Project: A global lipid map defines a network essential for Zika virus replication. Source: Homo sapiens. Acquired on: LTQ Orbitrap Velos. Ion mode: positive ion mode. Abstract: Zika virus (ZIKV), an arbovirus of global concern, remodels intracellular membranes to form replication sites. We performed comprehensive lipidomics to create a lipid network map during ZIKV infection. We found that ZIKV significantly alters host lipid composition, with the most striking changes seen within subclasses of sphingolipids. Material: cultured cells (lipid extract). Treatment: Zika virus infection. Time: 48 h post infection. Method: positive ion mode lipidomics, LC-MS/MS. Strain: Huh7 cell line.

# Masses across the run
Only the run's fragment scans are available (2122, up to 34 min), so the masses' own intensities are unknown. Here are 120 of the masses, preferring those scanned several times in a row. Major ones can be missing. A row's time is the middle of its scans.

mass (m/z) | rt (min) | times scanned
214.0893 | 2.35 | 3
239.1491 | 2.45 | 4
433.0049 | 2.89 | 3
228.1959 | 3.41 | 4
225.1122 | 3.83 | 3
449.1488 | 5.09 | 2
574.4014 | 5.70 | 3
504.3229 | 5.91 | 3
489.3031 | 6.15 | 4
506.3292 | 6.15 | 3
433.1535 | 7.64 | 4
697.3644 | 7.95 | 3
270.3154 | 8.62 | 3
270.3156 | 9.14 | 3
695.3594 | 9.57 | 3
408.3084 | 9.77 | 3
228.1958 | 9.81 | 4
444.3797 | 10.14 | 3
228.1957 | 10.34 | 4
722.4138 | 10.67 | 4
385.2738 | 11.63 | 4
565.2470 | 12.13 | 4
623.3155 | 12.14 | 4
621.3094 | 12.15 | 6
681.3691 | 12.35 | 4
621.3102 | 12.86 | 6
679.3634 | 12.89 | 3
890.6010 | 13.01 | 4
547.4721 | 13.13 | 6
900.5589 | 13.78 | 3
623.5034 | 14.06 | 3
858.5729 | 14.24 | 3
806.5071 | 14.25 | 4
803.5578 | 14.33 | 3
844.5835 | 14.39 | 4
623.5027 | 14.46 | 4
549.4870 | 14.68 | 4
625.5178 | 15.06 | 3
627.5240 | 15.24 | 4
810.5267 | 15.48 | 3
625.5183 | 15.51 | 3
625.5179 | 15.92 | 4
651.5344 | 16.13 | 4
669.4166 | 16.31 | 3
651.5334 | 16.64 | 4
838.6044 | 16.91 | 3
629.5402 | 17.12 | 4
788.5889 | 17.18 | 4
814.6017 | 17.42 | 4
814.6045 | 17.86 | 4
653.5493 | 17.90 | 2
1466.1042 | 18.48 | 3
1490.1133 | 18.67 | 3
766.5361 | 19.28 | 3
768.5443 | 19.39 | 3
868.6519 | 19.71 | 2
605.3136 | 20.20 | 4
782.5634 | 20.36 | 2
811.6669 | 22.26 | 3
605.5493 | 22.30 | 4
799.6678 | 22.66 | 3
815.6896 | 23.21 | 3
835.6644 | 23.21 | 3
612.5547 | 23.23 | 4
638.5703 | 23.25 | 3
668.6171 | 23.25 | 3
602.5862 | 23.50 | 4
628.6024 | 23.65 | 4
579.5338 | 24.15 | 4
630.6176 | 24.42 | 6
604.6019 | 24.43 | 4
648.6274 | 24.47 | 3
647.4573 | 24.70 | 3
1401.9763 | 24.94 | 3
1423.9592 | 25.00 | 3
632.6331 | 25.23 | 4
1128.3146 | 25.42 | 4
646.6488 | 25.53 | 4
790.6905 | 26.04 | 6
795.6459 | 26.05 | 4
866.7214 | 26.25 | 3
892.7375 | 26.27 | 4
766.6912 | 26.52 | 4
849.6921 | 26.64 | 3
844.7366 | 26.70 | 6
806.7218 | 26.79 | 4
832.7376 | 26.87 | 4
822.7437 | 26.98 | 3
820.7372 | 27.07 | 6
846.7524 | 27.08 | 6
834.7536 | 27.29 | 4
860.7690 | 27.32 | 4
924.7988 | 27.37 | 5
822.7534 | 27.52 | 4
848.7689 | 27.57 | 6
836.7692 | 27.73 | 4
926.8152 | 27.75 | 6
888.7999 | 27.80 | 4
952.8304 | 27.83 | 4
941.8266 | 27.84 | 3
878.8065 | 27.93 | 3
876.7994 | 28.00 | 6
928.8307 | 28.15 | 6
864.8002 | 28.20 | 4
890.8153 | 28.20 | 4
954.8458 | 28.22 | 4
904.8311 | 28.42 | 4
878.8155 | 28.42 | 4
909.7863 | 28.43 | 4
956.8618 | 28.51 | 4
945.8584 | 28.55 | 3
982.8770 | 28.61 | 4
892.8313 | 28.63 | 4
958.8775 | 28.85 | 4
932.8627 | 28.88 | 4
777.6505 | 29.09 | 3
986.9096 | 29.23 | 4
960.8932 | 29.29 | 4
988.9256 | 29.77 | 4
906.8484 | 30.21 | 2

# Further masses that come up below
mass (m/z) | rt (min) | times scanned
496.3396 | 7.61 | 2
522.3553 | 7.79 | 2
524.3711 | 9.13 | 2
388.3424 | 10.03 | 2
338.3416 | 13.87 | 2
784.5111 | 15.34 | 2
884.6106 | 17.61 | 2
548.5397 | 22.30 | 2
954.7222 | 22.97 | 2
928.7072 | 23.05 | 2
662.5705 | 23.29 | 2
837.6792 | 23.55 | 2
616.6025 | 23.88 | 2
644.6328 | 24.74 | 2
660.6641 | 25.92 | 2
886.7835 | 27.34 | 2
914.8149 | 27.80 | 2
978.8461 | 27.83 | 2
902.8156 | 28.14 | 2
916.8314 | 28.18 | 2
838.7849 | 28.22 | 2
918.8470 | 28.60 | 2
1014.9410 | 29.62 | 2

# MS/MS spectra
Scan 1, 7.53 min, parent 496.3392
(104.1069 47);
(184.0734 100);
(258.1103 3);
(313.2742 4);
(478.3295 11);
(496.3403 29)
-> Fragments are those of a lysophosphatidylcholine. Mass fits LPC 16:0, C24H50NO7P, as [M+H]+. Branching and the place of the chain on the backbone are not determined.
Assigned peaks:
496.3403 = precursor
478.3295 = C24H49NO6P+ loss of H2O
184.0734 = C5H15NO4P+
104.1069 = C5H14NO+

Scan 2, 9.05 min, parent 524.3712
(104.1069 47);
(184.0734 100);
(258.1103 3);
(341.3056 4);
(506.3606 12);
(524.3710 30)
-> lysophosphatidylcholine; LPC 18:0; C26H54NO7P; [M+H]+.
Assigned peaks:
524.3710 = precursor
506.3606 = C26H53NO6P+ loss of H2O
184.0734 = C5H15NO4P+
104.1069 = C5H14NO+

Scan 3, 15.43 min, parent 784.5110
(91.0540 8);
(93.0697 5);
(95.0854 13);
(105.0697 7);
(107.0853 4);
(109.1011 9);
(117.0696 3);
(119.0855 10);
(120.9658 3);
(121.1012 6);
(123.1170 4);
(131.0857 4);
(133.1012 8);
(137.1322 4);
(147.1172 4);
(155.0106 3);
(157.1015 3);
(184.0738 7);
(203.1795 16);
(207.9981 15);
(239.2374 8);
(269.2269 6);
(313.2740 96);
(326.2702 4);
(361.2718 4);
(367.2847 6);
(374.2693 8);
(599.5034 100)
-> Lipid: PS 36:4 (C42H74NO10P, [M+H]+).
Assigned peaks:
599.5034 = C39H67O4+ loss of C3H8NO6P
374.2693 = C23H36NO3+
367.2847 = C22H39O4+
313.2740 = C19H37O3+
269.2269 = C20H29+
239.2374 = C16H31O+
203.1795 = C15H23+
133.1012 = C10H13+
123.1170 = C9H15+
121.1012 = C9H13+
119.0855 = C9H11+
109.1011 = C8H13+
107.0853 = C8H11+
105.0697 = C8H9+
95.0854 = C7H11+
93.0697 = C7H9+
91.0540 = C7H7+

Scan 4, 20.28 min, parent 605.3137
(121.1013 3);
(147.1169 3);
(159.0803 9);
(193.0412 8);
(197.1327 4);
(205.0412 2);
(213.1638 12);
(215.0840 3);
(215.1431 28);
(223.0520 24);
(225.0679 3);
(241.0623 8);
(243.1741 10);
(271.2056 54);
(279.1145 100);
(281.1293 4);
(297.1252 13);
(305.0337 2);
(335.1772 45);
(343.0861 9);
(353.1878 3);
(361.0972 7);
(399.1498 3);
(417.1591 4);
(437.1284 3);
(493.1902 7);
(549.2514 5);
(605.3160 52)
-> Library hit: Bis (2,4-di-tert-butylphenyl) pentaerythritol diphosphite; C33H50O6P2; [M+H]+; c1cc(OP2OCC3(CO2)COP(Oc2ccc(C(C)(C)C)cc2C(C)(C)C)OC3)c(C(C)(C)C)cc1C(C)(C)C.
Assigned peaks:
605.3160 = precursor
335.1772 = C19H28O3P+
279.1145 = C15H20O3P+
271.2056 = C19H27O+
243.1741 = C17H23O+
223.0520 = C11H12O3P+
215.1431 = C15H19O+
213.1638 = C16H21+
159.0803 = C11H11O+

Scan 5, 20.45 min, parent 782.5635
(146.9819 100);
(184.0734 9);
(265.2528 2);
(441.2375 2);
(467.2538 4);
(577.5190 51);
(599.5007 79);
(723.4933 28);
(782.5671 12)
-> [M+Na]+ of PC 34:1, C42H82NO8P.
Assigned peaks:
782.5671 = precursor
723.4933 = C39H73NaO8P+ loss of C3H9N
599.5007 = C37H68NaO4+ loss of C5H14NO4P
146.9819 = C2H5NaO4P+

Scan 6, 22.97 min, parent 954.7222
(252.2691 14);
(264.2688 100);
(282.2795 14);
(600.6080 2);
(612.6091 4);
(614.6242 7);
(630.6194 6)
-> Tentatively the lipid Hex2Cer 42:2;O2 (C54H101NO13, [M+H-H2O]+).
Assigned peaks:
630.6194 = C42H80NO2+
614.6242 = C42H80NO+
612.6091 = C42H78NO+
282.2795 = C18H36NO+
264.2688 = C18H34N+
252.2691 = C17H34N+

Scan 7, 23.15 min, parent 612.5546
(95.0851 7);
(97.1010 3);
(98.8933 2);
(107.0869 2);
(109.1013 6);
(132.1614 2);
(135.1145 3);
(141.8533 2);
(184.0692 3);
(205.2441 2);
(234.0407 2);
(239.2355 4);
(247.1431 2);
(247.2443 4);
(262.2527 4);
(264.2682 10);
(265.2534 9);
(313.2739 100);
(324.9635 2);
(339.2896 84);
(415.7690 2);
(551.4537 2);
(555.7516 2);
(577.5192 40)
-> The fragments point to diacylglycerol: DG 16:0_18:1, C37H70O5, [M+NH4]+.
Assigned peaks:
577.5192 = C37H69O4+ loss of H2O + NH3
339.2896 = C21H39O3+
313.2739 = C19H37O3+
265.2534 = C18H33O+
264.2682 = C18H34N+
109.1013 = C8H13+
95.0851 = C7H11+

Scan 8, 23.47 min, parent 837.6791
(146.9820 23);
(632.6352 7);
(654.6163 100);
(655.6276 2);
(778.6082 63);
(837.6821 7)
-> Likely the lipid SM 42:1;O2 (C47H95N2O6P, [M+Na]+).
Assigned peaks:
837.6821 = precursor
778.6082 = C44H86NNaO6P+ loss of C3H9N
632.6352 = C42H82NO2+
146.9820 = C2H5NaO4P+

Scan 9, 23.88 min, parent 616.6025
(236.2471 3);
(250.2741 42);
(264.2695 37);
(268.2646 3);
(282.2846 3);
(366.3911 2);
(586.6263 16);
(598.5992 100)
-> ceramide; Cer 18:1;O2/23:1; C41H79NO3; [M+H-H2O]+.
Assigned peaks:
264.2695 = C18H34N+

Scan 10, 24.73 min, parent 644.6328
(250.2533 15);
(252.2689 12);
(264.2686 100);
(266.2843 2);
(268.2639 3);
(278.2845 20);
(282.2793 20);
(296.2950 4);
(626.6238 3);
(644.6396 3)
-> [M+H-H2O]+ of Cer 18:1;O2/25:1, C43H83NO3 (rule-based lipid annotation). Double-bond positions are not determined.
Assigned peaks:
644.6396 = precursor
282.2793 = C18H36NO+
278.2845 = C19H36N+
264.2686 = C18H34N+
252.2689 = C17H34N+
250.2533 = C17H32N+

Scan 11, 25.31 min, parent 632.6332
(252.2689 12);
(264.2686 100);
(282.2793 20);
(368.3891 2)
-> Cer 18:1;O2/24:0, C42H83NO3, [M+H-H2O]+; ceramide by its class-specific fragments.
Assigned peaks:
282.2793 = C18H36NO+
264.2686 = C18H34N+
252.2689 = C17H34N+

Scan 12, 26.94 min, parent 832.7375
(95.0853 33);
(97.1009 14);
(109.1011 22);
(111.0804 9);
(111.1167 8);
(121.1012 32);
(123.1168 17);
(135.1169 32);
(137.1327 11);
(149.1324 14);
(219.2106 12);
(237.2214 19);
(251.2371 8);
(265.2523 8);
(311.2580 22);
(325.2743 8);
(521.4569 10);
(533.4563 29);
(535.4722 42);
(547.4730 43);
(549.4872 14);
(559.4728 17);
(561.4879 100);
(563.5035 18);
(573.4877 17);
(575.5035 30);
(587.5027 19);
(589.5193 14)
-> [M+NH4]+ of TG 49:3, C52H94O6 (rule-based lipid annotation).
Assigned peaks:
589.5193 = C38H69O4+
587.5027 = C38H67O4+
575.5035 = C37H67O4+
573.4877 = C37H65O4+
563.5035 = C36H67O4+
561.4879 = C36H65O4+
559.4728 = C36H63O4+
549.4872 = C35H65O4+
547.4730 = C35H63O4+
535.4722 = C34H63O4+
533.4563 = C34H61O4+
521.4569 = C33H61O4+
325.2743 = C20H37O3+
311.2580 = C19H35O3+
265.2523 = C18H33O+
251.2371 = C17H31O+
237.2214 = C16H29O+
219.2106 = C16H27+
149.1324 = C11H17+
137.1327 = C10H17+
135.1169 = C10H15+
123.1168 = C9H15+
121.1012 = C9H13+
111.1167 = C8H15+
111.0804 = C7H11O+
109.1011 = C8H13+
97.1009 = C7H13+
95.0853 = C7H11+

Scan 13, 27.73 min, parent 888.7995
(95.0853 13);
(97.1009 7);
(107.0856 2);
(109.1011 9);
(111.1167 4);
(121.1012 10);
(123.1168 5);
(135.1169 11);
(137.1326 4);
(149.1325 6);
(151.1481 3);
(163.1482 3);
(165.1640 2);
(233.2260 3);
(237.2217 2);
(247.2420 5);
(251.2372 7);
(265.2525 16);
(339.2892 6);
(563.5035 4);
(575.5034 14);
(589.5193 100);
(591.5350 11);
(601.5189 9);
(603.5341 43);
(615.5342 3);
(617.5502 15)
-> triacylglycerol; TG 53:3; C56H102O6; [M+NH4]+. Sum composition; the individual chains are not resolved.
Assigned peaks:
617.5502 = C40H73O4+
603.5341 = C39H71O4+
601.5189 = C39H69O4+
591.5350 = C38H71O4+
589.5193 = C38H69O4+
575.5034 = C37H67O4+
563.5035 = C36H67O4+
339.2892 = C21H39O3+
265.2525 = C18H33O+
251.2372 = C17H31O+
247.2420 = C18H31+
149.1325 = C11H17+
135.1169 = C10H15+
123.1168 = C9H15+
121.1012 = C9H13+
109.1011 = C8H13+
97.1009 = C7H13+
95.0853 = C7H11+

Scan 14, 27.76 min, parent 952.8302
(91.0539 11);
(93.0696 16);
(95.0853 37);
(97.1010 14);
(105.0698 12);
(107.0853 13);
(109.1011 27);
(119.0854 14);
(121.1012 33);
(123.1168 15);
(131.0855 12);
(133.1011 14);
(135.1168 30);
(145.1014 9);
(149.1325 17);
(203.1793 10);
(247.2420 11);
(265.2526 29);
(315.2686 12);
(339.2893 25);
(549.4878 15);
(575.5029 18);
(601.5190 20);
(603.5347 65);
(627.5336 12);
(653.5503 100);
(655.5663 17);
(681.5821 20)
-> triacylglycerol; TG 58:6; C61H106O6; [M+NH4]+.
Assigned peaks:
681.5821 = C45H77O4+
655.5663 = C43H75O4+
653.5503 = C43H73O4+
627.5336 = C41H71O4+
603.5347 = C39H71O4+
601.5190 = C39H69O4+
575.5029 = C37H67O4+
549.4878 = C35H65O4+
339.2893 = C21H39O3+
315.2686 = C22H35O+
265.2526 = C18H33O+
247.2420 = C18H31+
203.1793 = C15H23+
149.1325 = C11H17+
145.1014 = C11H13+
135.1168 = C10H15+
133.1011 = C10H13+
131.0855 = C10H11+
123.1168 = C9H15+
121.1012 = C9H13+
119.0854 = C9H11+
109.1011 = C8H13+
107.0853 = C8H11+
105.0698 = C8H9+
97.1010 = C7H13+
95.0853 = C7H11+
93.0696 = C7H9+
91.0539 = C7H7+

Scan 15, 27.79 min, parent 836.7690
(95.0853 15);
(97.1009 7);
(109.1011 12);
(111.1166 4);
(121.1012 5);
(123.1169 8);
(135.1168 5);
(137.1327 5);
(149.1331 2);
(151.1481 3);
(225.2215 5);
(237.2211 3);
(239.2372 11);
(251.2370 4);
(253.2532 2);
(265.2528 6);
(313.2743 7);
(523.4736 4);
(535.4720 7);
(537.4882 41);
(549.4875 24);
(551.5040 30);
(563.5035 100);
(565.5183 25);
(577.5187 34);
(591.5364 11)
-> Lipid: TG 49:1 (C52H98O6, [M+NH4]+). Only the total of carbons and double bonds is known.
Assigned peaks:
591.5364 = C38H71O4+
577.5187 = C37H69O4+
565.5183 = C36H69O4+
563.5035 = C36H67O4+
551.5040 = C35H67O4+
549.4875 = C35H65O4+
537.4882 = C34H65O4+
535.4720 = C34H63O4+
523.4736 = C33H63O4+
313.2743 = C19H37O3+
265.2528 = C18H33O+
239.2372 = C16H31O+
225.2215 = C15H29O+
137.1327 = C10H17+
135.1168 = C10H15+
123.1169 = C9H15+
121.1012 = C9H13+
111.1166 = C8H15+
109.1011 = C8H13+
97.1009 = C7H13+
95.0853 = C7H11+

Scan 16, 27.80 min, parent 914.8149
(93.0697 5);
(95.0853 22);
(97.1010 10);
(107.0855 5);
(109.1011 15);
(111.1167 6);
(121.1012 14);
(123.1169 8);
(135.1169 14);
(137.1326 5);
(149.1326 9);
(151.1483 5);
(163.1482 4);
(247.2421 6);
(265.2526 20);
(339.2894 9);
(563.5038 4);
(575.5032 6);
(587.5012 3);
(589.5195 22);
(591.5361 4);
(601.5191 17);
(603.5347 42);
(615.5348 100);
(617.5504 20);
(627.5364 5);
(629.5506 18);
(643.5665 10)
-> Lipid: TG 55:4 (C58H104O6, [M+NH4]+).
Assigned peaks:
643.5665 = C42H75O4+
629.5506 = C41H73O4+
627.5364 = C41H71O4+
617.5504 = C40H73O4+
615.5348 = C40H71O4+
603.5347 = C39H71O4+
601.5191 = C39H69O4+
591.5361 = C38H71O4+
589.5195 = C38H69O4+
575.5032 = C37H67O4+
563.5038 = C36H67O4+
339.2894 = C21H39O3+
265.2526 = C18H33O+
247.2421 = C18H31+
151.1483 = C11H19+
149.1326 = C11H17+
137.1326 = C10H17+
135.1169 = C10H15+
123.1169 = C9H15+
121.1012 = C9H13+
111.1167 = C8H15+
109.1011 = C8H13+
107.0855 = C8H11+
97.1010 = C7H13+
95.0853 = C7H11+
93.0697 = C7H9+

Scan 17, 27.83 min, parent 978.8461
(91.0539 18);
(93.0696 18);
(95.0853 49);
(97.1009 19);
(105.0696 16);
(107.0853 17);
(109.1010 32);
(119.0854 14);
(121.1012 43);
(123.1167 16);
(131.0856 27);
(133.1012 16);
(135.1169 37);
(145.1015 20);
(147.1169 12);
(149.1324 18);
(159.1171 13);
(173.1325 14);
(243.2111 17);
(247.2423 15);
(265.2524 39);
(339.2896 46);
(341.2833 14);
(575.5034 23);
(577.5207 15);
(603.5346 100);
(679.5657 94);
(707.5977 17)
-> Lipid: TG 60:7 (C63H108O6, [M+NH4]+).
Assigned peaks:
707.5977 = C47H79O4+
679.5657 = C45H75O4+
603.5346 = C39H71O4+
577.5207 = C37H69O4+
575.5034 = C37H67O4+
341.2833 = C24H37O+
339.2896 = C21H39O3+
265.2524 = C18H33O+
247.2423 = C18H31+
243.2111 = C18H27+
173.1325 = C13H17+
159.1171 = C12H15+
149.1324 = C11H17+
147.1169 = C11H15+
145.1015 = C11H13+
135.1169 = C10H15+
133.1012 = C10H13+
131.0856 = C10H11+
123.1167 = C9H15+
121.1012 = C9H13+
119.0854 = C9H11+
109.1010 = C8H13+
107.0853 = C8H11+
105.0696 = C8H9+
97.1009 = C7H13+
95.0853 = C7H11+
93.0696 = C7H9+
91.0539 = C7H7+

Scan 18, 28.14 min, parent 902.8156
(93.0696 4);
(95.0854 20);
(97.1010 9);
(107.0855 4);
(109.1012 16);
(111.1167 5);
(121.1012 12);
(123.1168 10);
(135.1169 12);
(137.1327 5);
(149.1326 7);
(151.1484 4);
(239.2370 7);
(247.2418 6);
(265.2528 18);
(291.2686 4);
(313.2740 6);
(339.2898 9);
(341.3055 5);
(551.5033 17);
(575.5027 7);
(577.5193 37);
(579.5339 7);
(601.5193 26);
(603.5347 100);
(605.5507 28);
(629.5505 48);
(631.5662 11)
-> [M+NH4]+ of TG 54:3, C57H104O6 (rule-based lipid annotation). Sum composition; the individual chains are not resolved.
Assigned peaks:
631.5662 = C41H75O4+
629.5505 = C41H73O4+
605.5507 = C39H73O4+
603.5347 = C39H71O4+
601.5193 = C39H69O4+
579.5339 = C37H71O4+
577.5193 = C37H69O4+
575.5027 = C37H67O4+
551.5033 = C35H67O4+
341.3055 = C21H41O3+
339.2898 = C21H39O3+
313.2740 = C19H37O3+
265.2528 = C18H33O+
247.2418 = C18H31+
239.2370 = C16H31O+
149.1326 = C11H17+
137.1327 = C10H17+
135.1169 = C10H15+
123.1168 = C9H15+
121.1012 = C9H13+
111.1167 = C8H15+
109.1012 = C8H13+
97.1010 = C7H13+
95.0854 = C7H11+
93.0696 = C7H9+

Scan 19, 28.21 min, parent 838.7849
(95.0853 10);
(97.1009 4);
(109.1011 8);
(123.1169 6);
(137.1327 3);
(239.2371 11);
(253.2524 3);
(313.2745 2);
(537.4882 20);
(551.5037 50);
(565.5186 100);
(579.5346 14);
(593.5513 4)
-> Lipid: TG 49:0 (C52H100O6, [M+NH4]+). Sum composition; the individual chains are not resolved.
Assigned peaks:
579.5346 = C37H71O4+
565.5186 = C36H69O4+
551.5037 = C35H67O4+
537.4882 = C34H65O4+
239.2371 = C16H31O+
123.1169 = C9H15+
109.1011 = C8H13+
97.1009 = C7H13+
95.0853 = C7H11+

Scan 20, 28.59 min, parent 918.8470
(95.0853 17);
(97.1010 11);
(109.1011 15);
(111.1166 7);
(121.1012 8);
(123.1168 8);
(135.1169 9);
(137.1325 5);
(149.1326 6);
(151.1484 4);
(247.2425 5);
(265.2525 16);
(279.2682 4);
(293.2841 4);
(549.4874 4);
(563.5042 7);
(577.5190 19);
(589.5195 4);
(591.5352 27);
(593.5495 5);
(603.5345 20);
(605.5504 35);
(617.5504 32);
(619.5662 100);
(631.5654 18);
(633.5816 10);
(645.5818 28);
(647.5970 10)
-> triacylglycerol; TG 55:2; C58H108O6; [M+NH4]+.
Assigned peaks:
647.5970 = C42H79O4+
645.5818 = C42H77O4+
633.5816 = C41H77O4+
631.5654 = C41H75O4+
619.5662 = C40H75O4+
617.5504 = C40H73O4+
605.5504 = C39H73O4+
603.5345 = C39H71O4+
593.5495 = C38H73O4+
591.5352 = C38H71O4+
577.5190 = C37H69O4+
563.5042 = C36H67O4+
549.4874 = C35H65O4+
279.2682 = C19H35O+
265.2525 = C18H33O+
247.2425 = C18H31+
149.1326 = C11H17+
137.1325 = C10H17+
135.1169 = C10H15+
123.1168 = C9H15+
121.1012 = C9H13+
111.1166 = C8H15+
109.1011 = C8H13+
97.1010 = C7H13+
95.0853 = C7H11+

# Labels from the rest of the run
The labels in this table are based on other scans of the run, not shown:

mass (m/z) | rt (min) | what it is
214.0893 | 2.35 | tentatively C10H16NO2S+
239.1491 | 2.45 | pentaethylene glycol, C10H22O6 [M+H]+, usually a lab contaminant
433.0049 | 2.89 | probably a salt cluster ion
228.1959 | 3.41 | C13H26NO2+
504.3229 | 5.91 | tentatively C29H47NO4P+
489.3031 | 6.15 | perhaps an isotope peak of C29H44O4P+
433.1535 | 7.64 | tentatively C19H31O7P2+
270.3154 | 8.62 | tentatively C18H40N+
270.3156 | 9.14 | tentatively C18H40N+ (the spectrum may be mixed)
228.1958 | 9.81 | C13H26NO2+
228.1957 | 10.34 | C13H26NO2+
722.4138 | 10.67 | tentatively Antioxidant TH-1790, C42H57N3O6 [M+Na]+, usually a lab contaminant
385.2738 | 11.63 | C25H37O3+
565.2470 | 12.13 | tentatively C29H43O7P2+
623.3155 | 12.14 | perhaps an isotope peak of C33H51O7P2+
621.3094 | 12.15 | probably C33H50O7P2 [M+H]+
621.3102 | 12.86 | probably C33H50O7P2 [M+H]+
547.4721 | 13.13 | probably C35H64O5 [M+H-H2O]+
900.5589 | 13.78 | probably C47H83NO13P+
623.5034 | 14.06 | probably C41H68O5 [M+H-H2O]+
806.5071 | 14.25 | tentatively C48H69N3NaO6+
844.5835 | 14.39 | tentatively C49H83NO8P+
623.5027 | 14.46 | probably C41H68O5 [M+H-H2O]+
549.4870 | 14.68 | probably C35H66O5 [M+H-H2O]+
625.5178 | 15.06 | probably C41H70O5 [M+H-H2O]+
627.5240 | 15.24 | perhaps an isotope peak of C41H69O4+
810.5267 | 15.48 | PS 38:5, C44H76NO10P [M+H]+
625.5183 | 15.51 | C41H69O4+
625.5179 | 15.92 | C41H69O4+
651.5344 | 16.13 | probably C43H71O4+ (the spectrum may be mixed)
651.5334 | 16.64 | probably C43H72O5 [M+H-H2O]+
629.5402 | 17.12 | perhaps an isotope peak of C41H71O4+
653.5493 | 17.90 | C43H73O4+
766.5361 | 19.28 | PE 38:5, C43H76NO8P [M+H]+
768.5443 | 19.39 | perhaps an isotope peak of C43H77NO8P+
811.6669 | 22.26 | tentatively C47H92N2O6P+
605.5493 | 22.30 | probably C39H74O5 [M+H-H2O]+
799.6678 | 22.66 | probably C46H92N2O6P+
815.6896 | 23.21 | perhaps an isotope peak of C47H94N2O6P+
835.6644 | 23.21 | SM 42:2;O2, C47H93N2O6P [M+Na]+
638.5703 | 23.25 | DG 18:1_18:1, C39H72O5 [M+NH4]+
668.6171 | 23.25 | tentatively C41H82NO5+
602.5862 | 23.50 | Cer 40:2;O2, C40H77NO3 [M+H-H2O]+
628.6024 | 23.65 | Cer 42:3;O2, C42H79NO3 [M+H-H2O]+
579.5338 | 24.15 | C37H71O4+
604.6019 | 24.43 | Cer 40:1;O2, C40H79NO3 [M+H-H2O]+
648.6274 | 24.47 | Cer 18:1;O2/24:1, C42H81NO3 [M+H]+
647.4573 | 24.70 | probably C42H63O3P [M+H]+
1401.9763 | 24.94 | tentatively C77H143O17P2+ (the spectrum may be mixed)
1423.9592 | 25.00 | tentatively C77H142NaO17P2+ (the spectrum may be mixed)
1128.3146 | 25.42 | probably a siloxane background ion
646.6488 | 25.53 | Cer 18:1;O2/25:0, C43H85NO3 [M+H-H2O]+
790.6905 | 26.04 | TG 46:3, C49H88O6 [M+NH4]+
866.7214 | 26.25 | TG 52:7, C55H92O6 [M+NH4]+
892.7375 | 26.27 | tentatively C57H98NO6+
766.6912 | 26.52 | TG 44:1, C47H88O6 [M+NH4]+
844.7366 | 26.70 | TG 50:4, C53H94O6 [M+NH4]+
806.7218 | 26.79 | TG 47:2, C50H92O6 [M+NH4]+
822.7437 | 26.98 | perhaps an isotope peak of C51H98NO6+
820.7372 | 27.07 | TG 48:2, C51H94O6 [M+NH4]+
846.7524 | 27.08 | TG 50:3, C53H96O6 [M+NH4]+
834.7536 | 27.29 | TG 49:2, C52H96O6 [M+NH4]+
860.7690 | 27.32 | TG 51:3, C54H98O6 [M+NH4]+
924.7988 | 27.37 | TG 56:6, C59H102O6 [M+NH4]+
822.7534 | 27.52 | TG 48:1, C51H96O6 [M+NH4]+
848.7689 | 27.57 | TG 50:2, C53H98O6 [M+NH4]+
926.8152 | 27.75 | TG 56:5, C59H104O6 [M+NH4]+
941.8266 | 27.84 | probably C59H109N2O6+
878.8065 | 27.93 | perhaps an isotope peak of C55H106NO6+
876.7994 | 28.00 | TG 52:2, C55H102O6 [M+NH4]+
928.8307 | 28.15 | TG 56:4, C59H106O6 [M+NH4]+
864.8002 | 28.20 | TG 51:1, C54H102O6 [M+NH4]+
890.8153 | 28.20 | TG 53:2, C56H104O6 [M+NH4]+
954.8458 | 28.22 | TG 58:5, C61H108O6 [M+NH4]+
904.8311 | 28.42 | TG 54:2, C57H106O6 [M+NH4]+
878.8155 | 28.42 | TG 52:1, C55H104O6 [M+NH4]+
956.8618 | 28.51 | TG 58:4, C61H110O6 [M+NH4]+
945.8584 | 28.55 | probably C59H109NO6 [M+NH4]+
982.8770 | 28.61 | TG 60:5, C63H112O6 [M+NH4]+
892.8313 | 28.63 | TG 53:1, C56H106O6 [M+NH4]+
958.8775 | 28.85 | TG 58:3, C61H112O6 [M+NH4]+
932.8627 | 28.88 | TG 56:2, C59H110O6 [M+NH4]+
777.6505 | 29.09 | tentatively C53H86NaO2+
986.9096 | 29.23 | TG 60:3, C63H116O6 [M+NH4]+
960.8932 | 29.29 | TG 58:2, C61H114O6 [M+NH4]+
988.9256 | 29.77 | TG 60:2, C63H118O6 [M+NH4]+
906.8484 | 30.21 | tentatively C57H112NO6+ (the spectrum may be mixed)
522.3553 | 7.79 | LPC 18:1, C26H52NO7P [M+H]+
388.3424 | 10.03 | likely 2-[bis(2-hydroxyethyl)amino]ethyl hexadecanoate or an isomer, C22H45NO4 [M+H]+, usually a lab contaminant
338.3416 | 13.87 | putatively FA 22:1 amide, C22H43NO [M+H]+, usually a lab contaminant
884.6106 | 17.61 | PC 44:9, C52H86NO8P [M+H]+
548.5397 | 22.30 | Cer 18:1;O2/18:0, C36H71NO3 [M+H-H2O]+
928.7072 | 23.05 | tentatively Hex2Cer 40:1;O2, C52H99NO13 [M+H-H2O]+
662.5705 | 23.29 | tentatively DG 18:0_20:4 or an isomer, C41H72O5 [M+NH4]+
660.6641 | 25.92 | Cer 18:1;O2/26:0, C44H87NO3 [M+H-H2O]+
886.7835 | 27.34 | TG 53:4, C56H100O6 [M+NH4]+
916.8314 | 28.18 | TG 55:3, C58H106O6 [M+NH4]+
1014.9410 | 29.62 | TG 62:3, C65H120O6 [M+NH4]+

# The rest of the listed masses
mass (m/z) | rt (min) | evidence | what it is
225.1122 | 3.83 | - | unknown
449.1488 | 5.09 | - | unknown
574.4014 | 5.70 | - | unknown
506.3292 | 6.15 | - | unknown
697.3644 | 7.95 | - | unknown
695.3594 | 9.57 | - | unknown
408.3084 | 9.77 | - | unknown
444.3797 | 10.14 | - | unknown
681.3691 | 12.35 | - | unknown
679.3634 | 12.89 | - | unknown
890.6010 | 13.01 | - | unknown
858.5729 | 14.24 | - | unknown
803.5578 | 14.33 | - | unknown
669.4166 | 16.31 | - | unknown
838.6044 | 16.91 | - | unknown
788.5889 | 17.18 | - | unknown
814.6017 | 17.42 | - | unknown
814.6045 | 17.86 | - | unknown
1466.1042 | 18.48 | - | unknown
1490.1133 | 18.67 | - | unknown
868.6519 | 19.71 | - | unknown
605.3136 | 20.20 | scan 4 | putatively Bis (2,4-di-tert-butylphenyl) pentaerythritol diphosphite, C33H50O6P2 [M+H]+, usually a lab contaminant
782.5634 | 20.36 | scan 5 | PC 34:1, C42H82NO8P [M+Na]+
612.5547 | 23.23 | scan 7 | DG 16:0_18:1, C37H70O5 [M+NH4]+
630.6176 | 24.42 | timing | probably [M+H-H2O]+ of the molecule that gives 648.6274 (Cer 18:1;O2/24:1)
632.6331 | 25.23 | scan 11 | Cer 18:1;O2/24:0, C42H83NO3 [M+H-H2O]+
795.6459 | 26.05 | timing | probably [M+Na]+ of the molecule that gives 790.6905 (TG 46:3)
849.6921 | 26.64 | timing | probably [M+Na]+ of the molecule that gives 844.7366 (TG 50:4)
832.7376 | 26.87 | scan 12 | TG 49:3, C52H94O6 [M+NH4]+
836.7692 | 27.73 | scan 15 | TG 49:1, C52H98O6 [M+NH4]+
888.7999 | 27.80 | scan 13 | TG 53:3, C56H102O6 [M+NH4]+
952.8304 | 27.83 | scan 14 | TG 58:6, C61H106O6 [M+NH4]+
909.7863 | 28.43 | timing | probably [M+Na]+ of the molecule that gives 904.8311 (TG 54:2)
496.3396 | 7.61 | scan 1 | LPC 16:0, C24H50NO7P [M+H]+
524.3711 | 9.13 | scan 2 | LPC 18:0, C26H54NO7P [M+H]+
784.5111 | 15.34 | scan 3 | PS 36:4, C42H74NO10P [M+H]+
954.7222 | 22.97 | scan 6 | tentatively Hex2Cer 42:2;O2, C54H101NO13 [M+H-H2O]+
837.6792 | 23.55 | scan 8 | likely SM 42:1;O2, C47H95N2O6P [M+Na]+
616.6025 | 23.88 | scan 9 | Cer 18:1;O2/23:1, C41H79NO3 [M+H-H2O]+
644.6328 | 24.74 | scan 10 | Cer 18:1;O2/25:1, C43H83NO3 [M+H-H2O]+
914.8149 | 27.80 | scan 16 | TG 55:4, C58H104O6 [M+NH4]+
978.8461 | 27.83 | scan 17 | TG 60:7, C63H108O6 [M+NH4]+
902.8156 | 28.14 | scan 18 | TG 54:3, C57H104O6 [M+NH4]+
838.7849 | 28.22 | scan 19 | TG 49:0, C52H100O6 [M+NH4]+
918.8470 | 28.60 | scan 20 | TG 55:2, C58H108O6 [M+NH4]+

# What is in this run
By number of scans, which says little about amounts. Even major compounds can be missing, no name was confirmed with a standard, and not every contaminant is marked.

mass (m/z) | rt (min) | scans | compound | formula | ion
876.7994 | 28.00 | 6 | TG 52:2 | C55H102O6 | [M+NH4]+
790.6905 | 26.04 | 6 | TG 46:3 | C49H88O6 | [M+NH4]+
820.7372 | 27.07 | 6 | TG 48:2 | C51H94O6 | [M+NH4]+
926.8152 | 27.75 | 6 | TG 56:5 | C59H104O6 | [M+NH4]+
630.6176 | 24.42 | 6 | Cer 18:1;O2/24:1 | C42H81NO3 | probably [M+H-H2O]+
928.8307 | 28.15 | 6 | TG 56:4 | C59H106O6 | [M+NH4]+
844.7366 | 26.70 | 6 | TG 50:4 | C53H94O6 | [M+NH4]+
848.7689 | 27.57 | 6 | TG 50:2 | C53H98O6 | [M+NH4]+
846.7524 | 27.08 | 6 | TG 50:3 | C53H96O6 | [M+NH4]+
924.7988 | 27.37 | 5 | TG 56:6 | C59H102O6 | [M+NH4]+
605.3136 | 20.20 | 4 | putatively Bis (2,4-di-tert-butylphenyl) pentaerythritol diphosphite, usually a lab contaminant | C33H50O6P2 | [M+H]+
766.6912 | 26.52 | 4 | TG 44:1 | C47H88O6 | [M+NH4]+
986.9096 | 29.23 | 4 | TG 60:3 | C63H116O6 | [M+NH4]+
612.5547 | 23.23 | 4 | DG 16:0_18:1 | C37H70O5 | [M+NH4]+
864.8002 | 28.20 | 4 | TG 51:1 | C54H102O6 | [M+NH4]+
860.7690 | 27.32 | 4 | TG 51:3 | C54H98O6 | [M+NH4]+
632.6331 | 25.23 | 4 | Cer 18:1;O2/24:0 | C42H83NO3 | [M+H-H2O]+
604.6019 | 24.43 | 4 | Cer 40:1;O2 | C40H79NO3 | [M+H-H2O]+
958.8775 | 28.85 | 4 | TG 58:3 | C61H112O6 | [M+NH4]+
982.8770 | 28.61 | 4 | TG 60:5 | C63H112O6 | [M+NH4]+
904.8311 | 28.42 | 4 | TG 54:2 | C57H106O6 | [M+NH4]+
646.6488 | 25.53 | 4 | Cer 18:1;O2/25:0 | C43H85NO3 | [M+H-H2O]+
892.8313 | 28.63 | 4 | TG 53:1 | C56H106O6 | [M+NH4]+
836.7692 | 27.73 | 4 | TG 49:1 | C52H98O6 | [M+NH4]+
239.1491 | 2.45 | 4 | pentaethylene glycol, usually a lab contaminant | C10H22O6 | [M+H]+
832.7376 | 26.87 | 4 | TG 49:3 | C52H94O6 | [M+NH4]+
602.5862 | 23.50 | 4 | Cer 40:2;O2 | C40H77NO3 | [M+H-H2O]+
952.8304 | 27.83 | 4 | TG 58:6 | C61H106O6 | [M+NH4]+
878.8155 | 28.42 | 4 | TG 52:1 | C55H104O6 | [M+NH4]+
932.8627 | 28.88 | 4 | TG 56:2 | C59H110O6 | [M+NH4]+
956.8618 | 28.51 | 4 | TG 58:4 | C61H110O6 | [M+NH4]+
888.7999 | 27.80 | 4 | TG 53:3 | C56H102O6 | [M+NH4]+
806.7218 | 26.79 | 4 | TG 47:2 | C50H92O6 | [M+NH4]+
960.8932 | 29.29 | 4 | TG 58:2 | C61H114O6 | [M+NH4]+
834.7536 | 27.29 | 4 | TG 49:2 | C52H96O6 | [M+NH4]+
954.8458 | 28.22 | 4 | TG 58:5 | C61H108O6 | [M+NH4]+
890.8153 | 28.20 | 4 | TG 53:2 | C56H104O6 | [M+NH4]+
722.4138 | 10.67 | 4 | tentatively Antioxidant TH-1790, usually a lab contaminant | C42H57N3O6 | [M+Na]+
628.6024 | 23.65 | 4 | Cer 42:3;O2 | C42H79NO3 | [M+H-H2O]+
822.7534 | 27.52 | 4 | TG 48:1 | C51H96O6 | [M+NH4]+
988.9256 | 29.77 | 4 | TG 60:2 | C63H118O6 | [M+NH4]+
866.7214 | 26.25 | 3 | TG 52:7 | C55H92O6 | [M+NH4]+
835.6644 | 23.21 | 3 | SM 42:2;O2 | C47H93N2O6P | [M+Na]+
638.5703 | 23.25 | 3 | DG 18:1_18:1 | C39H72O5 | [M+NH4]+
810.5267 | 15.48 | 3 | PS 38:5 | C44H76NO10P | [M+H]+
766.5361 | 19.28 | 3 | PE 38:5 | C43H76NO8P | [M+H]+
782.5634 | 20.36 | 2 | PC 34:1 | C42H82NO8P | [M+Na]+
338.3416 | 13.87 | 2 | putatively FA 22:1 amide, usually a lab contaminant | C22H43NO | [M+H]+
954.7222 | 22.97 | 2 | tentatively Hex2Cer 42:2;O2 | C54H101NO13 | [M+H-H2O]+
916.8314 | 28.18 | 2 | TG 55:3 | C58H106O6 | [M+NH4]+
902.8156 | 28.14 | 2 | TG 54:3 | C57H104O6 | [M+NH4]+
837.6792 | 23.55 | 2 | likely SM 42:1;O2 | C47H95N2O6P | [M+Na]+
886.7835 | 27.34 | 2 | TG 53:4 | C56H100O6 | [M+NH4]+
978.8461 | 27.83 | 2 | TG 60:7 | C63H108O6 | [M+NH4]+
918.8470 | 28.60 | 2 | TG 55:2 | C58H108O6 | [M+NH4]+
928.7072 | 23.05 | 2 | tentatively Hex2Cer 40:1;O2 | C52H99NO13 | [M+H-H2O]+
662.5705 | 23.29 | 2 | tentatively DG 18:0_20:4 or an isomer | C41H72O5 | [M+NH4]+
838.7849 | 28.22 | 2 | TG 49:0 | C52H100O6 | [M+NH4]+
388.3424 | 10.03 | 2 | likely 2-[bis(2-hydroxyethyl)amino]ethyl hexadecanoate or an isomer, usually a lab contaminant | C22H45NO4 | [M+H]+
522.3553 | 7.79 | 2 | LPC 18:1 | C26H52NO7P | [M+H]+
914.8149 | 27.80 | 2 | TG 55:4 | C58H104O6 | [M+NH4]+
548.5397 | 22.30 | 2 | Cer 18:1;O2/18:0 | C36H71NO3 | [M+H-H2O]+
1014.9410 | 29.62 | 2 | TG 62:3 | C65H120O6 | [M+NH4]+
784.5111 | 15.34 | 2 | PS 36:4 | C42H74NO10P | [M+H]+
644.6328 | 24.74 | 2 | Cer 18:1;O2/25:1 | C43H83NO3 | [M+H-H2O]+
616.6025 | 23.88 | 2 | Cer 18:1;O2/23:1 | C41H79NO3 | [M+H-H2O]+
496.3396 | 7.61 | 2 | LPC 16:0 | C24H50NO7P | [M+H]+
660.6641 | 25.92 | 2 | Cer 18:1;O2/26:0 | C44H87NO3 | [M+H-H2O]+
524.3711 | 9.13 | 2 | LPC 18:0 | C26H54NO7P | [M+H]+
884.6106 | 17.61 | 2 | PC 44:9 | C52H86NO8P | [M+H]+